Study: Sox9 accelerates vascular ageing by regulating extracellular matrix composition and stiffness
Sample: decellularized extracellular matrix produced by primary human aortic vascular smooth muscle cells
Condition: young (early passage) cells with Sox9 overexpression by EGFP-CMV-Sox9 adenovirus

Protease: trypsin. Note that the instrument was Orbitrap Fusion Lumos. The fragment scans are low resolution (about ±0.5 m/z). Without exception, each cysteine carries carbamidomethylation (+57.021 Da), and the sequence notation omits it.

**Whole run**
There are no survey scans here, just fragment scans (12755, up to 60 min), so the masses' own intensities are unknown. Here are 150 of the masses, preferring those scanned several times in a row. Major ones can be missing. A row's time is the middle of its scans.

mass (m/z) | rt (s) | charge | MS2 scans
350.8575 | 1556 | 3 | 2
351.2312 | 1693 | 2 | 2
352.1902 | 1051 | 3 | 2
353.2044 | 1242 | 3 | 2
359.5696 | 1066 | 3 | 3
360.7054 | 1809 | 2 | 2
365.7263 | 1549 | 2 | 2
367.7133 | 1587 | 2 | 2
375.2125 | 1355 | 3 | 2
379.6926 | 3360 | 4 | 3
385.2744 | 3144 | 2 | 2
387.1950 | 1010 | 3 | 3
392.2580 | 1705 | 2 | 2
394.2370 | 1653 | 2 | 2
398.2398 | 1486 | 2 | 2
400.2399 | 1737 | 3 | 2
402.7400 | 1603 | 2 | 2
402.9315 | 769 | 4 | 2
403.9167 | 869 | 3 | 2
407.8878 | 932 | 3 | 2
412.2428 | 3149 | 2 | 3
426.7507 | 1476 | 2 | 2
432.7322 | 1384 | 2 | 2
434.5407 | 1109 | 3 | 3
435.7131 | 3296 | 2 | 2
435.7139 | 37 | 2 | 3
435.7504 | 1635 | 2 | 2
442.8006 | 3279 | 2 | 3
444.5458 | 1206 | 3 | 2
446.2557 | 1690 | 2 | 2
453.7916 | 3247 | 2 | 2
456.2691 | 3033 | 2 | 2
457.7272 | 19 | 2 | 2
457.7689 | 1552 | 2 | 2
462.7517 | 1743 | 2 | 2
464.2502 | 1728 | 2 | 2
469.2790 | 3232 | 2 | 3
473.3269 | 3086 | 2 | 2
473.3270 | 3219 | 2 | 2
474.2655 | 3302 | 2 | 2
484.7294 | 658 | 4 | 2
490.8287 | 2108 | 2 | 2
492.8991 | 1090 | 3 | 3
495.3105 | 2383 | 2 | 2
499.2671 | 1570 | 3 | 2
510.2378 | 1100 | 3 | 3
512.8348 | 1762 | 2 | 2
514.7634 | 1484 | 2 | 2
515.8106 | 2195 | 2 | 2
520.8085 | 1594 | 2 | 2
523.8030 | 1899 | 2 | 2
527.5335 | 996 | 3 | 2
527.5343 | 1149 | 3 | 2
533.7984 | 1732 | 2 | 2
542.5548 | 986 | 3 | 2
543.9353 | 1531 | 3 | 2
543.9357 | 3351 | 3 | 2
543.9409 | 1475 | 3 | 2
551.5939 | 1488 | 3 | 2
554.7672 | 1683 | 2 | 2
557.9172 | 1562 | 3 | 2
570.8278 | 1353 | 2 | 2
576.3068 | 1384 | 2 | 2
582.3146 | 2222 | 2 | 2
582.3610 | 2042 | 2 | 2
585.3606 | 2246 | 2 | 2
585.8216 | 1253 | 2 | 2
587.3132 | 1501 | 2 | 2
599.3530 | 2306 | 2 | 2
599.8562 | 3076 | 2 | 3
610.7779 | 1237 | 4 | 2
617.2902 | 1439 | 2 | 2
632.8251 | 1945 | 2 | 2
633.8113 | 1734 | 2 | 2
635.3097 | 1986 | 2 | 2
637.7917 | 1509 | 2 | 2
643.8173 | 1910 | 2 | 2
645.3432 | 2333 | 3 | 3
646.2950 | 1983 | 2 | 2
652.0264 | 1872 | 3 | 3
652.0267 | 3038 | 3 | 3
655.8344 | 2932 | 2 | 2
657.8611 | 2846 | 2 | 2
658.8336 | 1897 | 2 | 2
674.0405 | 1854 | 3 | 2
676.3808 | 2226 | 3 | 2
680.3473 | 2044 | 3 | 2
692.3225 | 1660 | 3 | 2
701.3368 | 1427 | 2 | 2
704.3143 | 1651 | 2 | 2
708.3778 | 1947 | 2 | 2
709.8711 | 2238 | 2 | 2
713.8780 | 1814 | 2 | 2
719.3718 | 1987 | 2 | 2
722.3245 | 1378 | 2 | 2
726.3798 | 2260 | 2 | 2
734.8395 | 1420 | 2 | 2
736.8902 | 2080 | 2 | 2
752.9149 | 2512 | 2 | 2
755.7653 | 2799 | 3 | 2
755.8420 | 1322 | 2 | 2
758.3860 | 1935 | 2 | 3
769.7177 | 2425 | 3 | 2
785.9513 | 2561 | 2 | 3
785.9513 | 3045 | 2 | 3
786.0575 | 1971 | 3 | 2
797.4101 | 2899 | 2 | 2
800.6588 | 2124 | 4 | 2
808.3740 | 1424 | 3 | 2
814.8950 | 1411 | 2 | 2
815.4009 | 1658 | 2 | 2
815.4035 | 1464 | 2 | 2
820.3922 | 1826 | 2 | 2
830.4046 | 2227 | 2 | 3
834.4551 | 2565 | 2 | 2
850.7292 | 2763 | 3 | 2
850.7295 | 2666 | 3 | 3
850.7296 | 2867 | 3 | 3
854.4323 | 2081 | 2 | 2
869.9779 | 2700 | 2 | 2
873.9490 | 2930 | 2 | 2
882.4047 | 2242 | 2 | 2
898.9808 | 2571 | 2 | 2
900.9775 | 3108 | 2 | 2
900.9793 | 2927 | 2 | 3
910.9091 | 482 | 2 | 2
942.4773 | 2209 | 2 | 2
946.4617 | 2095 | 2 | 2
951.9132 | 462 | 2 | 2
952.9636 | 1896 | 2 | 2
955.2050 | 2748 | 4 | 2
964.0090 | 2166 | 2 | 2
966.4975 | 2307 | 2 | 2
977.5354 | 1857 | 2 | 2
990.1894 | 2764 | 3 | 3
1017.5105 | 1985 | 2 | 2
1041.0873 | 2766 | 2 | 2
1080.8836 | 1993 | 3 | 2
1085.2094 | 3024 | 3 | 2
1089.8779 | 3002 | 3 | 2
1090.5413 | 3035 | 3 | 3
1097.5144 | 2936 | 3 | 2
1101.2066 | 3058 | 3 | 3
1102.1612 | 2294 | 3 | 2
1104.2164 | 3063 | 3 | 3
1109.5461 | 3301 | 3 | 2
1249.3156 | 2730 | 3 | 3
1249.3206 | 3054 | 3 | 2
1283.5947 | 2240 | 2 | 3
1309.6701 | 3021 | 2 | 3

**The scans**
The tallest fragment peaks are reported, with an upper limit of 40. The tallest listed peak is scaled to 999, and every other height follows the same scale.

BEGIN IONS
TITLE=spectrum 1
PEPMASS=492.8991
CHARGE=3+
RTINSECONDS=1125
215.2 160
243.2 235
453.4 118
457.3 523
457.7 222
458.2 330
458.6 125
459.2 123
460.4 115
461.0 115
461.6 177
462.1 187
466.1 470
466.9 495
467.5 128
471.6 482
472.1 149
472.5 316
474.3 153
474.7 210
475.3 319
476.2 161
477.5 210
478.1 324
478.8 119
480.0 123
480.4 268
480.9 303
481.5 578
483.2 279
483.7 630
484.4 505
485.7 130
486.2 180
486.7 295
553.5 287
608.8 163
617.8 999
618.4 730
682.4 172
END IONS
Peak assignments: a2 at 215.2; b2 at 243.2; y8(2+) at 453.4; y10(2+) at 553.5; y11(2+) at 617.8; y12(2+) or b6-H2O at 682.4
Best hit: LEEAEKAADESER, 0.90

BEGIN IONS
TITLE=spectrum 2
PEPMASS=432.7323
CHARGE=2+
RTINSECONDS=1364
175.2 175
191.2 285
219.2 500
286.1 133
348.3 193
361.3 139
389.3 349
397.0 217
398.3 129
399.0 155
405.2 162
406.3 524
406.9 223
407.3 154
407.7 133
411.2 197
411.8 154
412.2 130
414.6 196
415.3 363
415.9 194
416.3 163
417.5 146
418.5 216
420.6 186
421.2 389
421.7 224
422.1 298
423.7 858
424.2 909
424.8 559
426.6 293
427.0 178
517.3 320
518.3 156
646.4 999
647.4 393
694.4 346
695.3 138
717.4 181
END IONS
Peak assignments: y1 at 175.2; a2 at 191.2; b2 at 219.2; b3 at 348.3; y3 at 389.3; parent-H2O(2+) at 423.7; y4 at 517.3; y5 at 646.4; y5+i at 647.4; y6 at 717.4
Best hit: FAEQTLR, 0.98

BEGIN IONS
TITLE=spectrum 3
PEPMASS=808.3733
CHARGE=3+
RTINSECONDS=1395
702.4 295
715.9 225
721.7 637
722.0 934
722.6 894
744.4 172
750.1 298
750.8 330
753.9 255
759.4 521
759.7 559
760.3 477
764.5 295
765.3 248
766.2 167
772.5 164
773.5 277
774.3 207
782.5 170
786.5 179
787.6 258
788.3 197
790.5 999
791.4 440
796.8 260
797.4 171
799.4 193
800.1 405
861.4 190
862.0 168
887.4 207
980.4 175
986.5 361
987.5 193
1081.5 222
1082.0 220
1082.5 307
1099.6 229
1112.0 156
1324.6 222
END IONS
Peak assignments: b6 at 702.4; b19(3+) at 722.0; b13(2+) at 722.6; b7 at 759.4; y6 at 765.3; y15(2+) at 861.4; b8 at 887.4; y8 at 980.4; b9 at 986.5; b9+i at 987.5; y9 at 1081.5; b19(2+) at 1082.5; b10 at 1099.6; y19(2+) at 1112.0; y11 at 1324.6
Best hit: TVETRDGQVINETSQHHDDLE, 0.99

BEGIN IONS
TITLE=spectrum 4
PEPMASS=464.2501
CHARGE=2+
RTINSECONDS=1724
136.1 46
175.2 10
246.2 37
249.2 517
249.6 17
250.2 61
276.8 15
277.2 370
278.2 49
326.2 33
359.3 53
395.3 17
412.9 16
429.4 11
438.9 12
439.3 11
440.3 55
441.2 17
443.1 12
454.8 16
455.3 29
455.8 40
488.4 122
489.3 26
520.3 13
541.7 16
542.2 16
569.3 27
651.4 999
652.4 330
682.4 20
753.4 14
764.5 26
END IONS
Peak assignments: y1 at 175.2; y2 at 246.2; a2 at 249.2; b2 at 277.2; y5(2+) at 326.2; y3 at 359.3; b3 at 440.3; b3+i at 441.2; parent-H2O(2+) at 455.3; y4 at 488.4; y4+i at 489.3; b4 at 569.3; y5 at 651.4; y5+i at 652.4; b5 at 682.4; b6 at 753.4; y6 at 764.5
Best hit: YLYEIAR, 0.99

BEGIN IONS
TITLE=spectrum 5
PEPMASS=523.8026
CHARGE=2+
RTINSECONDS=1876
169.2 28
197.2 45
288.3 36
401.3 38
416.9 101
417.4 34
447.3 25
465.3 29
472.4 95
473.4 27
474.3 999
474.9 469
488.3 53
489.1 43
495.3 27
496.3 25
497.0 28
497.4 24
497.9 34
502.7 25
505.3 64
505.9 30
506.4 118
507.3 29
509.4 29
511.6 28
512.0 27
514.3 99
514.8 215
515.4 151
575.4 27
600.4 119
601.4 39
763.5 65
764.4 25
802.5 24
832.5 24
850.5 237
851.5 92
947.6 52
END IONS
Peak assignments: a2 at 169.2; b2 at 197.2; y2 at 288.3; y3 at 401.3; y7-H2O(2+) at 416.9; b4 at 447.3; y4 at 472.4; y4+i at 473.4; y8(2+) at 474.3; parent-H2O(2+) at 514.8; b5 at 575.4; y5 at 600.4; y5+i at 601.4; y6 at 763.5; y6+i at 764.4; y7-H2O at 832.5; y7 at 850.5; y7+i at 851.5; y8 at 947.6
Best hit: VPSYQALLR, 0.99

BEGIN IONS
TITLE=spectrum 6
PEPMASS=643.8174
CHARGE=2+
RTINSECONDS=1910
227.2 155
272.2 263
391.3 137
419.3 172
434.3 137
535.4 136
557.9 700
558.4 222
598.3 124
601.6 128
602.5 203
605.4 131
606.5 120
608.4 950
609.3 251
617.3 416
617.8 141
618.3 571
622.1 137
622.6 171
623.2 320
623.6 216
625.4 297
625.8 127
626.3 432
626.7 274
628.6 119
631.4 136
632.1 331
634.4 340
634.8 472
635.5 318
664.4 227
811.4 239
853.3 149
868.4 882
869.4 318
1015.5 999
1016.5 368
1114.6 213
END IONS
Peak assignments: b3 at 272.2; a4 at 391.3; b4 at 419.3; y4 at 434.3; y5 at 535.4; y10(2+) at 557.9; parent-H2O(2+) at 634.8; y6 at 664.4; y7 at 811.4; y8 at 868.4; y8+i at 869.4; y9 at 1015.5; y9+i at 1016.5; y10 at 1114.6
Best hit: TAVFGFETSEAK, 0.99

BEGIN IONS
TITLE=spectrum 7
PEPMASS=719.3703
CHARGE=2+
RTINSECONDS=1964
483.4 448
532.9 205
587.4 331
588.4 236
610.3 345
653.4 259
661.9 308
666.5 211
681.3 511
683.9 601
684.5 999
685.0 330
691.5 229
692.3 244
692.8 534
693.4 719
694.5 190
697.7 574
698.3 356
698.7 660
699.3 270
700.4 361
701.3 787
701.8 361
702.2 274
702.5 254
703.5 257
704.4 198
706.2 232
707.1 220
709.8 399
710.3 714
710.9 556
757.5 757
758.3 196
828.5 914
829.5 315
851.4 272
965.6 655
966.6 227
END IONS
Peak assignments: y9(2+) at 483.4; y10(2+) at 532.9; y5 at 587.4; b5 at 610.3; y12(2+) at 661.9; b6 at 681.3; y6 at 700.4; parent-H2O(2+) at 710.3; y7 at 757.5; y8 at 828.5; y8+i at 829.5; b8 at 851.4; y9 at 965.6; y9+i at 966.6
Best hit: DEEVHAGLGELLR, 0.99

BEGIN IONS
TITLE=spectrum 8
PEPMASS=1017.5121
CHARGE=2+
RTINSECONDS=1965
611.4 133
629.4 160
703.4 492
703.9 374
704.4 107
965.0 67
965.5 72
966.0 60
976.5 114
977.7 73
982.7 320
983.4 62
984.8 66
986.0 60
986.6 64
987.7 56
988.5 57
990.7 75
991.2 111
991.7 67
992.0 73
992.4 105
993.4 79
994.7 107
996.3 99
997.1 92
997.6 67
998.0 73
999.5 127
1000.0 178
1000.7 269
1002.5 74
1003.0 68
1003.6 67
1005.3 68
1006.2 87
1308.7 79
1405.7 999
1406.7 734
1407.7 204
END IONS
Peak assignments: b6-H2O at 611.4; b6 at 629.4; y13(2+) at 703.4; y12 at 1308.7; y13 at 1405.7; y13+i at 1406.7
Best hit: LLSDSLPPSTGTFQEAQSR, 0.60

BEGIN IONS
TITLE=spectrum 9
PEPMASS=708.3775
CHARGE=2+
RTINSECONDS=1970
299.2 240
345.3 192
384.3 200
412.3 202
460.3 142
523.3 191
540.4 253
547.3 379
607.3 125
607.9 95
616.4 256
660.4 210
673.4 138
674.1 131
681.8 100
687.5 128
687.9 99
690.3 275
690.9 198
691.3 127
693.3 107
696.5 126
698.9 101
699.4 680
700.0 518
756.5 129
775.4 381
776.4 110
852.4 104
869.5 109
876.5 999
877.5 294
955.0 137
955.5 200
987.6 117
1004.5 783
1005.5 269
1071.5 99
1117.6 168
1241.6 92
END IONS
Peak assignments: b3 at 299.2; y3 at 345.3; a4 at 384.3; b4 at 412.3; y4 at 460.3; b5-NH3 at 523.3; b5 at 540.4; y5 at 547.3; y11(2+) at 616.4; y6 at 660.4; parent-H2O(2+) at 699.4; b7 at 756.5; y7 at 775.4; y7+i at 776.4; b8-NH3 at 852.4; b8 at 869.5; y8 at 876.5; y8+i at 877.5; y9-NH3 at 987.6; y9 at 1004.5; y9+i at 1005.5; b10 at 1071.5; y10 at 1117.6; b12 at 1241.6
Best hit: IANLQTDLSDGLR, 0.99

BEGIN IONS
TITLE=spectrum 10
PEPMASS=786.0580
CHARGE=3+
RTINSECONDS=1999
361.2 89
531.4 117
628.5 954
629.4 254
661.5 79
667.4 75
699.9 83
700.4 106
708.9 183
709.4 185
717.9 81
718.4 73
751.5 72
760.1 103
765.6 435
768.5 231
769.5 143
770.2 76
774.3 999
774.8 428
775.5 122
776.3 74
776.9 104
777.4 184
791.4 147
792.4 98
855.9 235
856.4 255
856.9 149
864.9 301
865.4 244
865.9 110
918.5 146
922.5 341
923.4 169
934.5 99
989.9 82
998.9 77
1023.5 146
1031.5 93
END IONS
Peak assignments: y3 at 361.2; y5 at 531.4; y6 at 628.5; y6+i at 629.4; b13(2+) at 667.4; b14-H2O(2+) at 708.9; b14(2+) at 717.9; y7 at 791.4; y7+i at 792.4; b16-H2O(2+) at 855.9; b16(2+) at 864.9; b8 at 918.5; y8 at 922.5; y8+i at 923.4; b19(2+) at 998.9; y9 at 1023.5; b9 at 1031.5
Best hit: KDLYANNVLSGGTTMYPGIADR, 0.90

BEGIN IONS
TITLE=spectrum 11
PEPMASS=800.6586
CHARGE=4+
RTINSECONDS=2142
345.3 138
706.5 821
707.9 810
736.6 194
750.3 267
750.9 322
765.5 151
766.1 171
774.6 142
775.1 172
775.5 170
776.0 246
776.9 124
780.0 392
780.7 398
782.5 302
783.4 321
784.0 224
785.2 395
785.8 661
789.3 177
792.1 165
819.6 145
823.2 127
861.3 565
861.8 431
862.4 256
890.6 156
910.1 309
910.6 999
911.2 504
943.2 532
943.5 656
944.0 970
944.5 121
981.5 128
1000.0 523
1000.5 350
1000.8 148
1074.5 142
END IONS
Peak assignments: y6 at 706.5; y21(3+) at 775.1; y7 at 819.6; y24(3+) at 861.3; y8 at 890.6; y25(3+) or b26(3+) at 910.1; y26(3+) at 943.5; y28(3+) at 1000.0; b21(2+) at 1074.5
Best hit: TTGIVM(+15.99)DSGDGVTHTVPIYEGYALPHAILR, 0.90

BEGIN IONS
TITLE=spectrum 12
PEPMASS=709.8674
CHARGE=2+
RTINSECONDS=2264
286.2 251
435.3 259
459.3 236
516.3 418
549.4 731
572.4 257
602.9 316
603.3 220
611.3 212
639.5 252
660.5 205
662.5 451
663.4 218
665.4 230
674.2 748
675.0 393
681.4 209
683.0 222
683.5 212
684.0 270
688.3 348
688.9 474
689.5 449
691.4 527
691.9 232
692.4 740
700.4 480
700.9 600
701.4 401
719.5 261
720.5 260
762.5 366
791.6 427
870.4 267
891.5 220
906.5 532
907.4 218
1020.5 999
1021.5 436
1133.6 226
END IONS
Peak assignments: b3 at 286.2; y3 at 435.3; y4 at 549.4; y10(2+) at 602.9; b6-NH3 at 611.3; y11(2+) at 660.5; y5 at 662.5; y5+i at 663.4; parent-H2O(2+) at 700.9; y6 at 791.6; b8 at 870.4; y7 at 906.5; y7+i at 907.4; y8 at 1020.5; y8+i at 1021.5; y9 at 1133.6
Best hit: VDALNDEINFLR, 0.99

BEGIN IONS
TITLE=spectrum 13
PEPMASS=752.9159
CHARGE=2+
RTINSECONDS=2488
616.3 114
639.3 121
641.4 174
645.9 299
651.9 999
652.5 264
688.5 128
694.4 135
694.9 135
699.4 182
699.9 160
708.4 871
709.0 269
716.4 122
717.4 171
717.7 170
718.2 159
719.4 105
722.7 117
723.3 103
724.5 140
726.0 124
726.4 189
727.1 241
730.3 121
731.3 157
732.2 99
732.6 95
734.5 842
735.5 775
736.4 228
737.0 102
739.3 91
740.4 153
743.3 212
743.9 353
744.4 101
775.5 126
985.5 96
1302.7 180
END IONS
Peak assignments: b6 at 641.4; y12(2+) at 645.9; b12(2+) at 651.9; b13(2+) at 708.4; parent-H2O(2+) at 743.9; b12 at 1302.7
Best hit: LTPTEVKDYLAAIA, 0.90

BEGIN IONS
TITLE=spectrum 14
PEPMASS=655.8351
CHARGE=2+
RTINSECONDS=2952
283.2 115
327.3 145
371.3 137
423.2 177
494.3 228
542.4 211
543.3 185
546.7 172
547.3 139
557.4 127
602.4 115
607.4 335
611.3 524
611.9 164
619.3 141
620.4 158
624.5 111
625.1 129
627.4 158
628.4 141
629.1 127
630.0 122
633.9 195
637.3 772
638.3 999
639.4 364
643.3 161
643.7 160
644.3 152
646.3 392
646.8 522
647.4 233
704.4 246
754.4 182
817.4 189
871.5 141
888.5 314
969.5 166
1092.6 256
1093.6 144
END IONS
Peak assignments: y4 at 423.2; y5 at 494.3; b5 at 557.4; y6 at 607.4; parent-H2O(2+) at 646.8; b6 at 704.4; y7 at 754.4; b7 at 817.4; b8-NH3 at 871.5; b8 at 888.5; y9 at 969.5; b10 at 1092.6; b10+i at 1093.6
Best hit: EIVTNFLAGFEA, 0.99

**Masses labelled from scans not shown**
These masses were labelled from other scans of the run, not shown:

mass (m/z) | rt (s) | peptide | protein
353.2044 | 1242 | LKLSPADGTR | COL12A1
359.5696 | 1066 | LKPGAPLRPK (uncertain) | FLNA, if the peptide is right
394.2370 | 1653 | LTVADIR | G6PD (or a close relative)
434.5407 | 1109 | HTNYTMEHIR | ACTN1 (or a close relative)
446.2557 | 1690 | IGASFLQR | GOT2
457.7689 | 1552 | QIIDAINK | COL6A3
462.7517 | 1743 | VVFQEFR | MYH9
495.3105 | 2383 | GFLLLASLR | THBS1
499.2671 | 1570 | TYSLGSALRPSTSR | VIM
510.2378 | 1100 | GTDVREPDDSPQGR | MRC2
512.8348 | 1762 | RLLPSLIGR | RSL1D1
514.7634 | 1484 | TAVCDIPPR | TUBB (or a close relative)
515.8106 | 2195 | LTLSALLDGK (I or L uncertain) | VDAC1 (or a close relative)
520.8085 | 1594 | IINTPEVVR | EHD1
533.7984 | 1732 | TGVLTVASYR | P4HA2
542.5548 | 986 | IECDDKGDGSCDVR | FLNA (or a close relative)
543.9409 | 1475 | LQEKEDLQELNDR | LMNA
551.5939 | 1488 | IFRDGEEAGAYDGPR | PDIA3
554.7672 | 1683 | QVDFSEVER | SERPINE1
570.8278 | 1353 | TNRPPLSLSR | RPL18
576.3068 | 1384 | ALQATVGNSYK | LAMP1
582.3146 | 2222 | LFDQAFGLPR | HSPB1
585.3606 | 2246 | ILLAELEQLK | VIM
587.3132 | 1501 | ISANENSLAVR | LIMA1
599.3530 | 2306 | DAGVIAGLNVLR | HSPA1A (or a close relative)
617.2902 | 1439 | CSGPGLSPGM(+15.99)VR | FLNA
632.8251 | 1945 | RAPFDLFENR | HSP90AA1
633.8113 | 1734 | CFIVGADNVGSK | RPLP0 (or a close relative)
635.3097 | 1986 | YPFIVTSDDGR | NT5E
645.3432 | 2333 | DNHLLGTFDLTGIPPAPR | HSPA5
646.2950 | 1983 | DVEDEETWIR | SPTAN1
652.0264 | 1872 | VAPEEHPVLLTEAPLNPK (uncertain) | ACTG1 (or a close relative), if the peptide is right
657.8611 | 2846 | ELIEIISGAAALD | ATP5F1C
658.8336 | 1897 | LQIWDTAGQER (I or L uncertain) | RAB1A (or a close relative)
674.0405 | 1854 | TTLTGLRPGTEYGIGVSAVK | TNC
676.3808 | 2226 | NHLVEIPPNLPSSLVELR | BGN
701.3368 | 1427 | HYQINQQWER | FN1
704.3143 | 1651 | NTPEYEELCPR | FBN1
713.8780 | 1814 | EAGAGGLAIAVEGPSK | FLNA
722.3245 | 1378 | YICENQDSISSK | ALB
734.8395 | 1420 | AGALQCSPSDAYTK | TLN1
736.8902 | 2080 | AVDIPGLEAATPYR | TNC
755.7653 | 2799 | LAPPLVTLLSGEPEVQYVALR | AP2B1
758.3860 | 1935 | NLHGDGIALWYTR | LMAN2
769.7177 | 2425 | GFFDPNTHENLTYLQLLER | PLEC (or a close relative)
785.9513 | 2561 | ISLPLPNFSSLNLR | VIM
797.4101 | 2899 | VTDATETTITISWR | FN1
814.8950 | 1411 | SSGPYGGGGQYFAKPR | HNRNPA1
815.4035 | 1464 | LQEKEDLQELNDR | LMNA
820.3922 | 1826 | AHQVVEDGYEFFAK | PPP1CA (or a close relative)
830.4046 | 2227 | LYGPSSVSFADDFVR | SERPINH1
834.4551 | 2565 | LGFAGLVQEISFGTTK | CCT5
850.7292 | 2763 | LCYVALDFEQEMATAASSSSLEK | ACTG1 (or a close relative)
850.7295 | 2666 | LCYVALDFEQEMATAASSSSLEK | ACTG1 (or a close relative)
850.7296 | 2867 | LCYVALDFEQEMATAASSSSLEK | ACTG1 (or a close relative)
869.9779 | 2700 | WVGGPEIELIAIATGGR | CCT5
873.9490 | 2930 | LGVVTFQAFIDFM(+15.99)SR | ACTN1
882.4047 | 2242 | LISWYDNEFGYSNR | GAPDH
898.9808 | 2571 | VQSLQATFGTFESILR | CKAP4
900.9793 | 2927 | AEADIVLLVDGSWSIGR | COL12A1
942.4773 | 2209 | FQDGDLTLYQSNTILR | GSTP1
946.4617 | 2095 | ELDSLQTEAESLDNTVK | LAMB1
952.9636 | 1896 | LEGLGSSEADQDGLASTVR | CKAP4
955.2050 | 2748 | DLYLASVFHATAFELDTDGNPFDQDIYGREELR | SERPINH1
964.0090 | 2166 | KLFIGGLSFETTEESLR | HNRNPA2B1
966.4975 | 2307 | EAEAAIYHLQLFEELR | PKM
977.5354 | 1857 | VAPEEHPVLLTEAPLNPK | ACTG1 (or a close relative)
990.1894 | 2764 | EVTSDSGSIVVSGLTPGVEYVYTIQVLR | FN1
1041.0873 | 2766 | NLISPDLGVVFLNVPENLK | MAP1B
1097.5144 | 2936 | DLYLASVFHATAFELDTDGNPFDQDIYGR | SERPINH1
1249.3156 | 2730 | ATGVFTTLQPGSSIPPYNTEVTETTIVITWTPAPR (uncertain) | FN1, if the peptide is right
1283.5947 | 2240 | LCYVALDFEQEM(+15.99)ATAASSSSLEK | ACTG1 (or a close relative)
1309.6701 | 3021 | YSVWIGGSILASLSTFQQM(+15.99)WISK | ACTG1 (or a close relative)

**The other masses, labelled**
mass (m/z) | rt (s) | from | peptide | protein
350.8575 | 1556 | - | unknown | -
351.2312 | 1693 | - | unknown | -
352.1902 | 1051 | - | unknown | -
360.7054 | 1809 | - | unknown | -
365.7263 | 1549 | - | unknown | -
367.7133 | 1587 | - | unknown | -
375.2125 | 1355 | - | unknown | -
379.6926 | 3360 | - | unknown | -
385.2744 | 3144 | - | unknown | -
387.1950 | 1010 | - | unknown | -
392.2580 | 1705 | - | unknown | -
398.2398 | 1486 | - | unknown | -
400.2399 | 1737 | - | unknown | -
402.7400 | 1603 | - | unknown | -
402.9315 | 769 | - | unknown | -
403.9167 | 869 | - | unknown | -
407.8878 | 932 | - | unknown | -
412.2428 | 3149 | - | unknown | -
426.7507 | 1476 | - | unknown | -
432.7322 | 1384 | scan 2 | FAEQTLR | PLEC
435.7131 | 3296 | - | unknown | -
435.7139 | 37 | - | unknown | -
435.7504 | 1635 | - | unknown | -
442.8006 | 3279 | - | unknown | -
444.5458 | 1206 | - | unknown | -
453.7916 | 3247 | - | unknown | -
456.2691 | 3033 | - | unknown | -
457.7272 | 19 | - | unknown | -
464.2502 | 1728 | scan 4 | YLYEIAR | ALB of Bos taurus, a contaminant
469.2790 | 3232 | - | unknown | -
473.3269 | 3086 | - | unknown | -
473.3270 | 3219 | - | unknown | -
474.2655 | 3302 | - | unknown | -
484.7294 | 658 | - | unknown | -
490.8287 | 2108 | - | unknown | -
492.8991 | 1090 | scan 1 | LEEAEKAADESER | TPM4 (or a close relative)
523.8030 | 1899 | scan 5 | VPSYQALLR | COL6A1
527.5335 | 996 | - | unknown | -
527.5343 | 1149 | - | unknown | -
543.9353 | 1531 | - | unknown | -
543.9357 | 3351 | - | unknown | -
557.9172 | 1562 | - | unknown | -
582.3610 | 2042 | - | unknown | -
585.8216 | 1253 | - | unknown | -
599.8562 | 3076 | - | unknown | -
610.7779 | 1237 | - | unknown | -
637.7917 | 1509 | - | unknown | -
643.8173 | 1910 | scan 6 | TAVFGFETSEAK | MVP
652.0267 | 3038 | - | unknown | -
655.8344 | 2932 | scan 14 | EIVTNFLAGFEA | ATP5F1A
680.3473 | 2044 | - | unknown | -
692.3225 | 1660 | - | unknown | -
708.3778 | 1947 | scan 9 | IANLQTDLSDGLR | FLNA
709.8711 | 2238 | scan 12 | VDALNDEINFLR | KRT7 (or a close relative)
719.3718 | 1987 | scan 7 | DEEVHAGLGELLR | SERPINH1
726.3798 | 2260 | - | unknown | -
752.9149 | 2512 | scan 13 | LTPTEVKDYLAAIA | PSMA2
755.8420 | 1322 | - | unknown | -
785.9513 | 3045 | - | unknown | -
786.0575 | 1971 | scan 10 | KDLYANNVLSGGTTMYPGIADR | ACTA2 (or a close relative)
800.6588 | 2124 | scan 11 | TTGIVM(+15.99)DSGDGVTHTVPIYEGYALPHAILR | ACTG1 (or a close relative)
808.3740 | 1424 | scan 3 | TVETRDGQVINETSQHHDDLE | VIM
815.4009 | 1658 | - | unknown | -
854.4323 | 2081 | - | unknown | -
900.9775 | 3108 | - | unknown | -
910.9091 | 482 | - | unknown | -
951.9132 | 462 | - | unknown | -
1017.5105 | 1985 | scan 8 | LLSDSLPPSTGTFQEAQSR (uncertain) | TLN1, if the peptide is right
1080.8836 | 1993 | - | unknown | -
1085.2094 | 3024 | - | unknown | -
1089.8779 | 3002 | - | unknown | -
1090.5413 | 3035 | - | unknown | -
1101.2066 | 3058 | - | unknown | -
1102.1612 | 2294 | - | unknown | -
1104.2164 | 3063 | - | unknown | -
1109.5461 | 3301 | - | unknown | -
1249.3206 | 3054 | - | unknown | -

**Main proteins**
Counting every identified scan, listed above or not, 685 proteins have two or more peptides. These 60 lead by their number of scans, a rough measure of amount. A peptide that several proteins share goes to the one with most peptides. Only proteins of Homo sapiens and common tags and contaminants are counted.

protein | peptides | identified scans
Filamin-A (FLNA, P21333) | 108 | 177
Collagen alpha-1(XII) chain (COL12A1, Q99715) | 101 | 153
Actin, cytoplasmic 2 (ACTG1, P63261) | 31 | 149
Vimentin (VIM, P08670) | 48 | 124
Plectin (PLEC, Q15149) | 112 | 123
Fibronectin (FN1, P02751) | 67 | 114
Myosin-9 (MYH9, P35579) | 69 | 95
Alpha-actinin-1 (ACTN1, P12814) | 53 | 88
Talin-1 (TLN1, Q9Y490) | 64 | 83
Collagen alpha-3(VI) chain (COL6A3, P12111) | 61 | 77
Thrombospondin-1 (THBS1, P07996) | 45 | 71
Filamin-C (FLNC, Q14315) | 59 | 66
Filamin-B (FLNB, O75369) | 55 | 63
Tenascin (TNC, P24821) | 48 | 60
Tubulin beta chain (TUBB, P07437) | 28 | 60
Serpin H1 (SERPINH1, P50454) | 25 | 56
Endoplasmic reticulum chaperone BiP (HSPA5, P11021) | 32 | 50
Cytoskeleton-associated protein 4 (CKAP4, Q07065) | 31 | 48
Ribosome-binding protein 1 (RRBP1, Q9P2E9) | 36 | 47
Tubulin alpha-1A chain (TUBA1A, Q71U36) (or a close relative) | 21 | 45
Major vault protein (MVP, Q14764) | 32 | 44
Pyruvate kinase PKM (PKM, P14618) | 27 | 43
Spectrin alpha chain, non-erythrocytic 1 (SPTAN1, Q13813) | 37 | 42
Transforming growth factor-beta-induced protein ig-h3 (TGFBI, Q15582) | 20 | 39
ATP synthase F(1) complex subunit beta, mitochondrial (ATP5F1B, P06576) | 24 | 38
Heat shock cognate 71 kDa protein (HSPA8, P11142) | 23 | 38
Tropomyosin alpha-4 chain (TPM4, P67936) | 21 | 38
Keratin, type II cytoskeletal 1 (KRT1, P04264), a common contaminant | 28 | 37
Glyceraldehyde-3-phosphate dehydrogenase (GAPDH, P04406) | 16 | 37
Prelamin-A/C (LMNA, P02545) | 30 | 36
Alpha-actinin-4 (ACTN4, O43707) | 27 | 36
Heat shock protein HSP 90-beta (HSP90AB1, P08238) | 26 | 36
Endoplasmin (HSP90B1, P14625) | 23 | 36
Annexin A6 (ANXA6, P08133) | 30 | 35
Clathrin heavy chain 1 (CLTC, Q00610) | 29 | 34
Vinculin (VCL, P18206) | 28 | 34
ATP synthase F(1) complex subunit alpha, mitochondrial (ATP5F1A, P25705) | 23 | 34
Keratin, type I cytoskeletal 10 (KRT10, P13645), a common contaminant | 25 | 33
Periostin (POSTN, Q15063) | 25 | 32
Actin, aortic smooth muscle (ACTA2, P62736) | 11 | 32
Elongation factor 2 (EEF2, P13639) | 23 | 31
Protein disulfide-isomerase A3 (PDIA3, P30101) | 22 | 30
Spectrin beta chain, non-erythrocytic 1 (SPTBN1, Q01082) | 29 | 29
Protein disulfide-isomerase (P4HB, P07237) | 22 | 29
Neutral alpha-glucosidase AB (GANAB, Q14697) | 25 | 28
Annexin A5 (ANXA5, P08758) | 20 | 28
Fibulin-1 (FBLN1, P23142) | 18 | 28
Non-selective voltage-gated ion channel VDAC1 (VDAC1, P21796) | 16 | 28
Myosin-10 (MYH10, P35580) | 23 | 27
Moesin (MSN, P26038) | 21 | 27
Integrin beta-1 (ITGB1, P05556) | 20 | 27
Microtubule-associated protein 1B (MAP1B, P46821) | 24 | 26
5'-nucleotidase (NT5E, P21589) | 16 | 26
Transgelin (TAGLN, Q01995) | 15 | 26
Alpha-enolase (ENO1, P06733) | 15 | 26
Aminopeptidase N (ANPEP, P15144) | 22 | 25
Versican core protein (VCAN, P13611) | 21 | 25
Transitional endoplasmic reticulum ATPase (VCP, P55072) | 19 | 25
Annexin A2 (ANXA2, P07355) | 19 | 25
Albumin (ALB, P02769, Bos taurus), a common contaminant | 19 | 24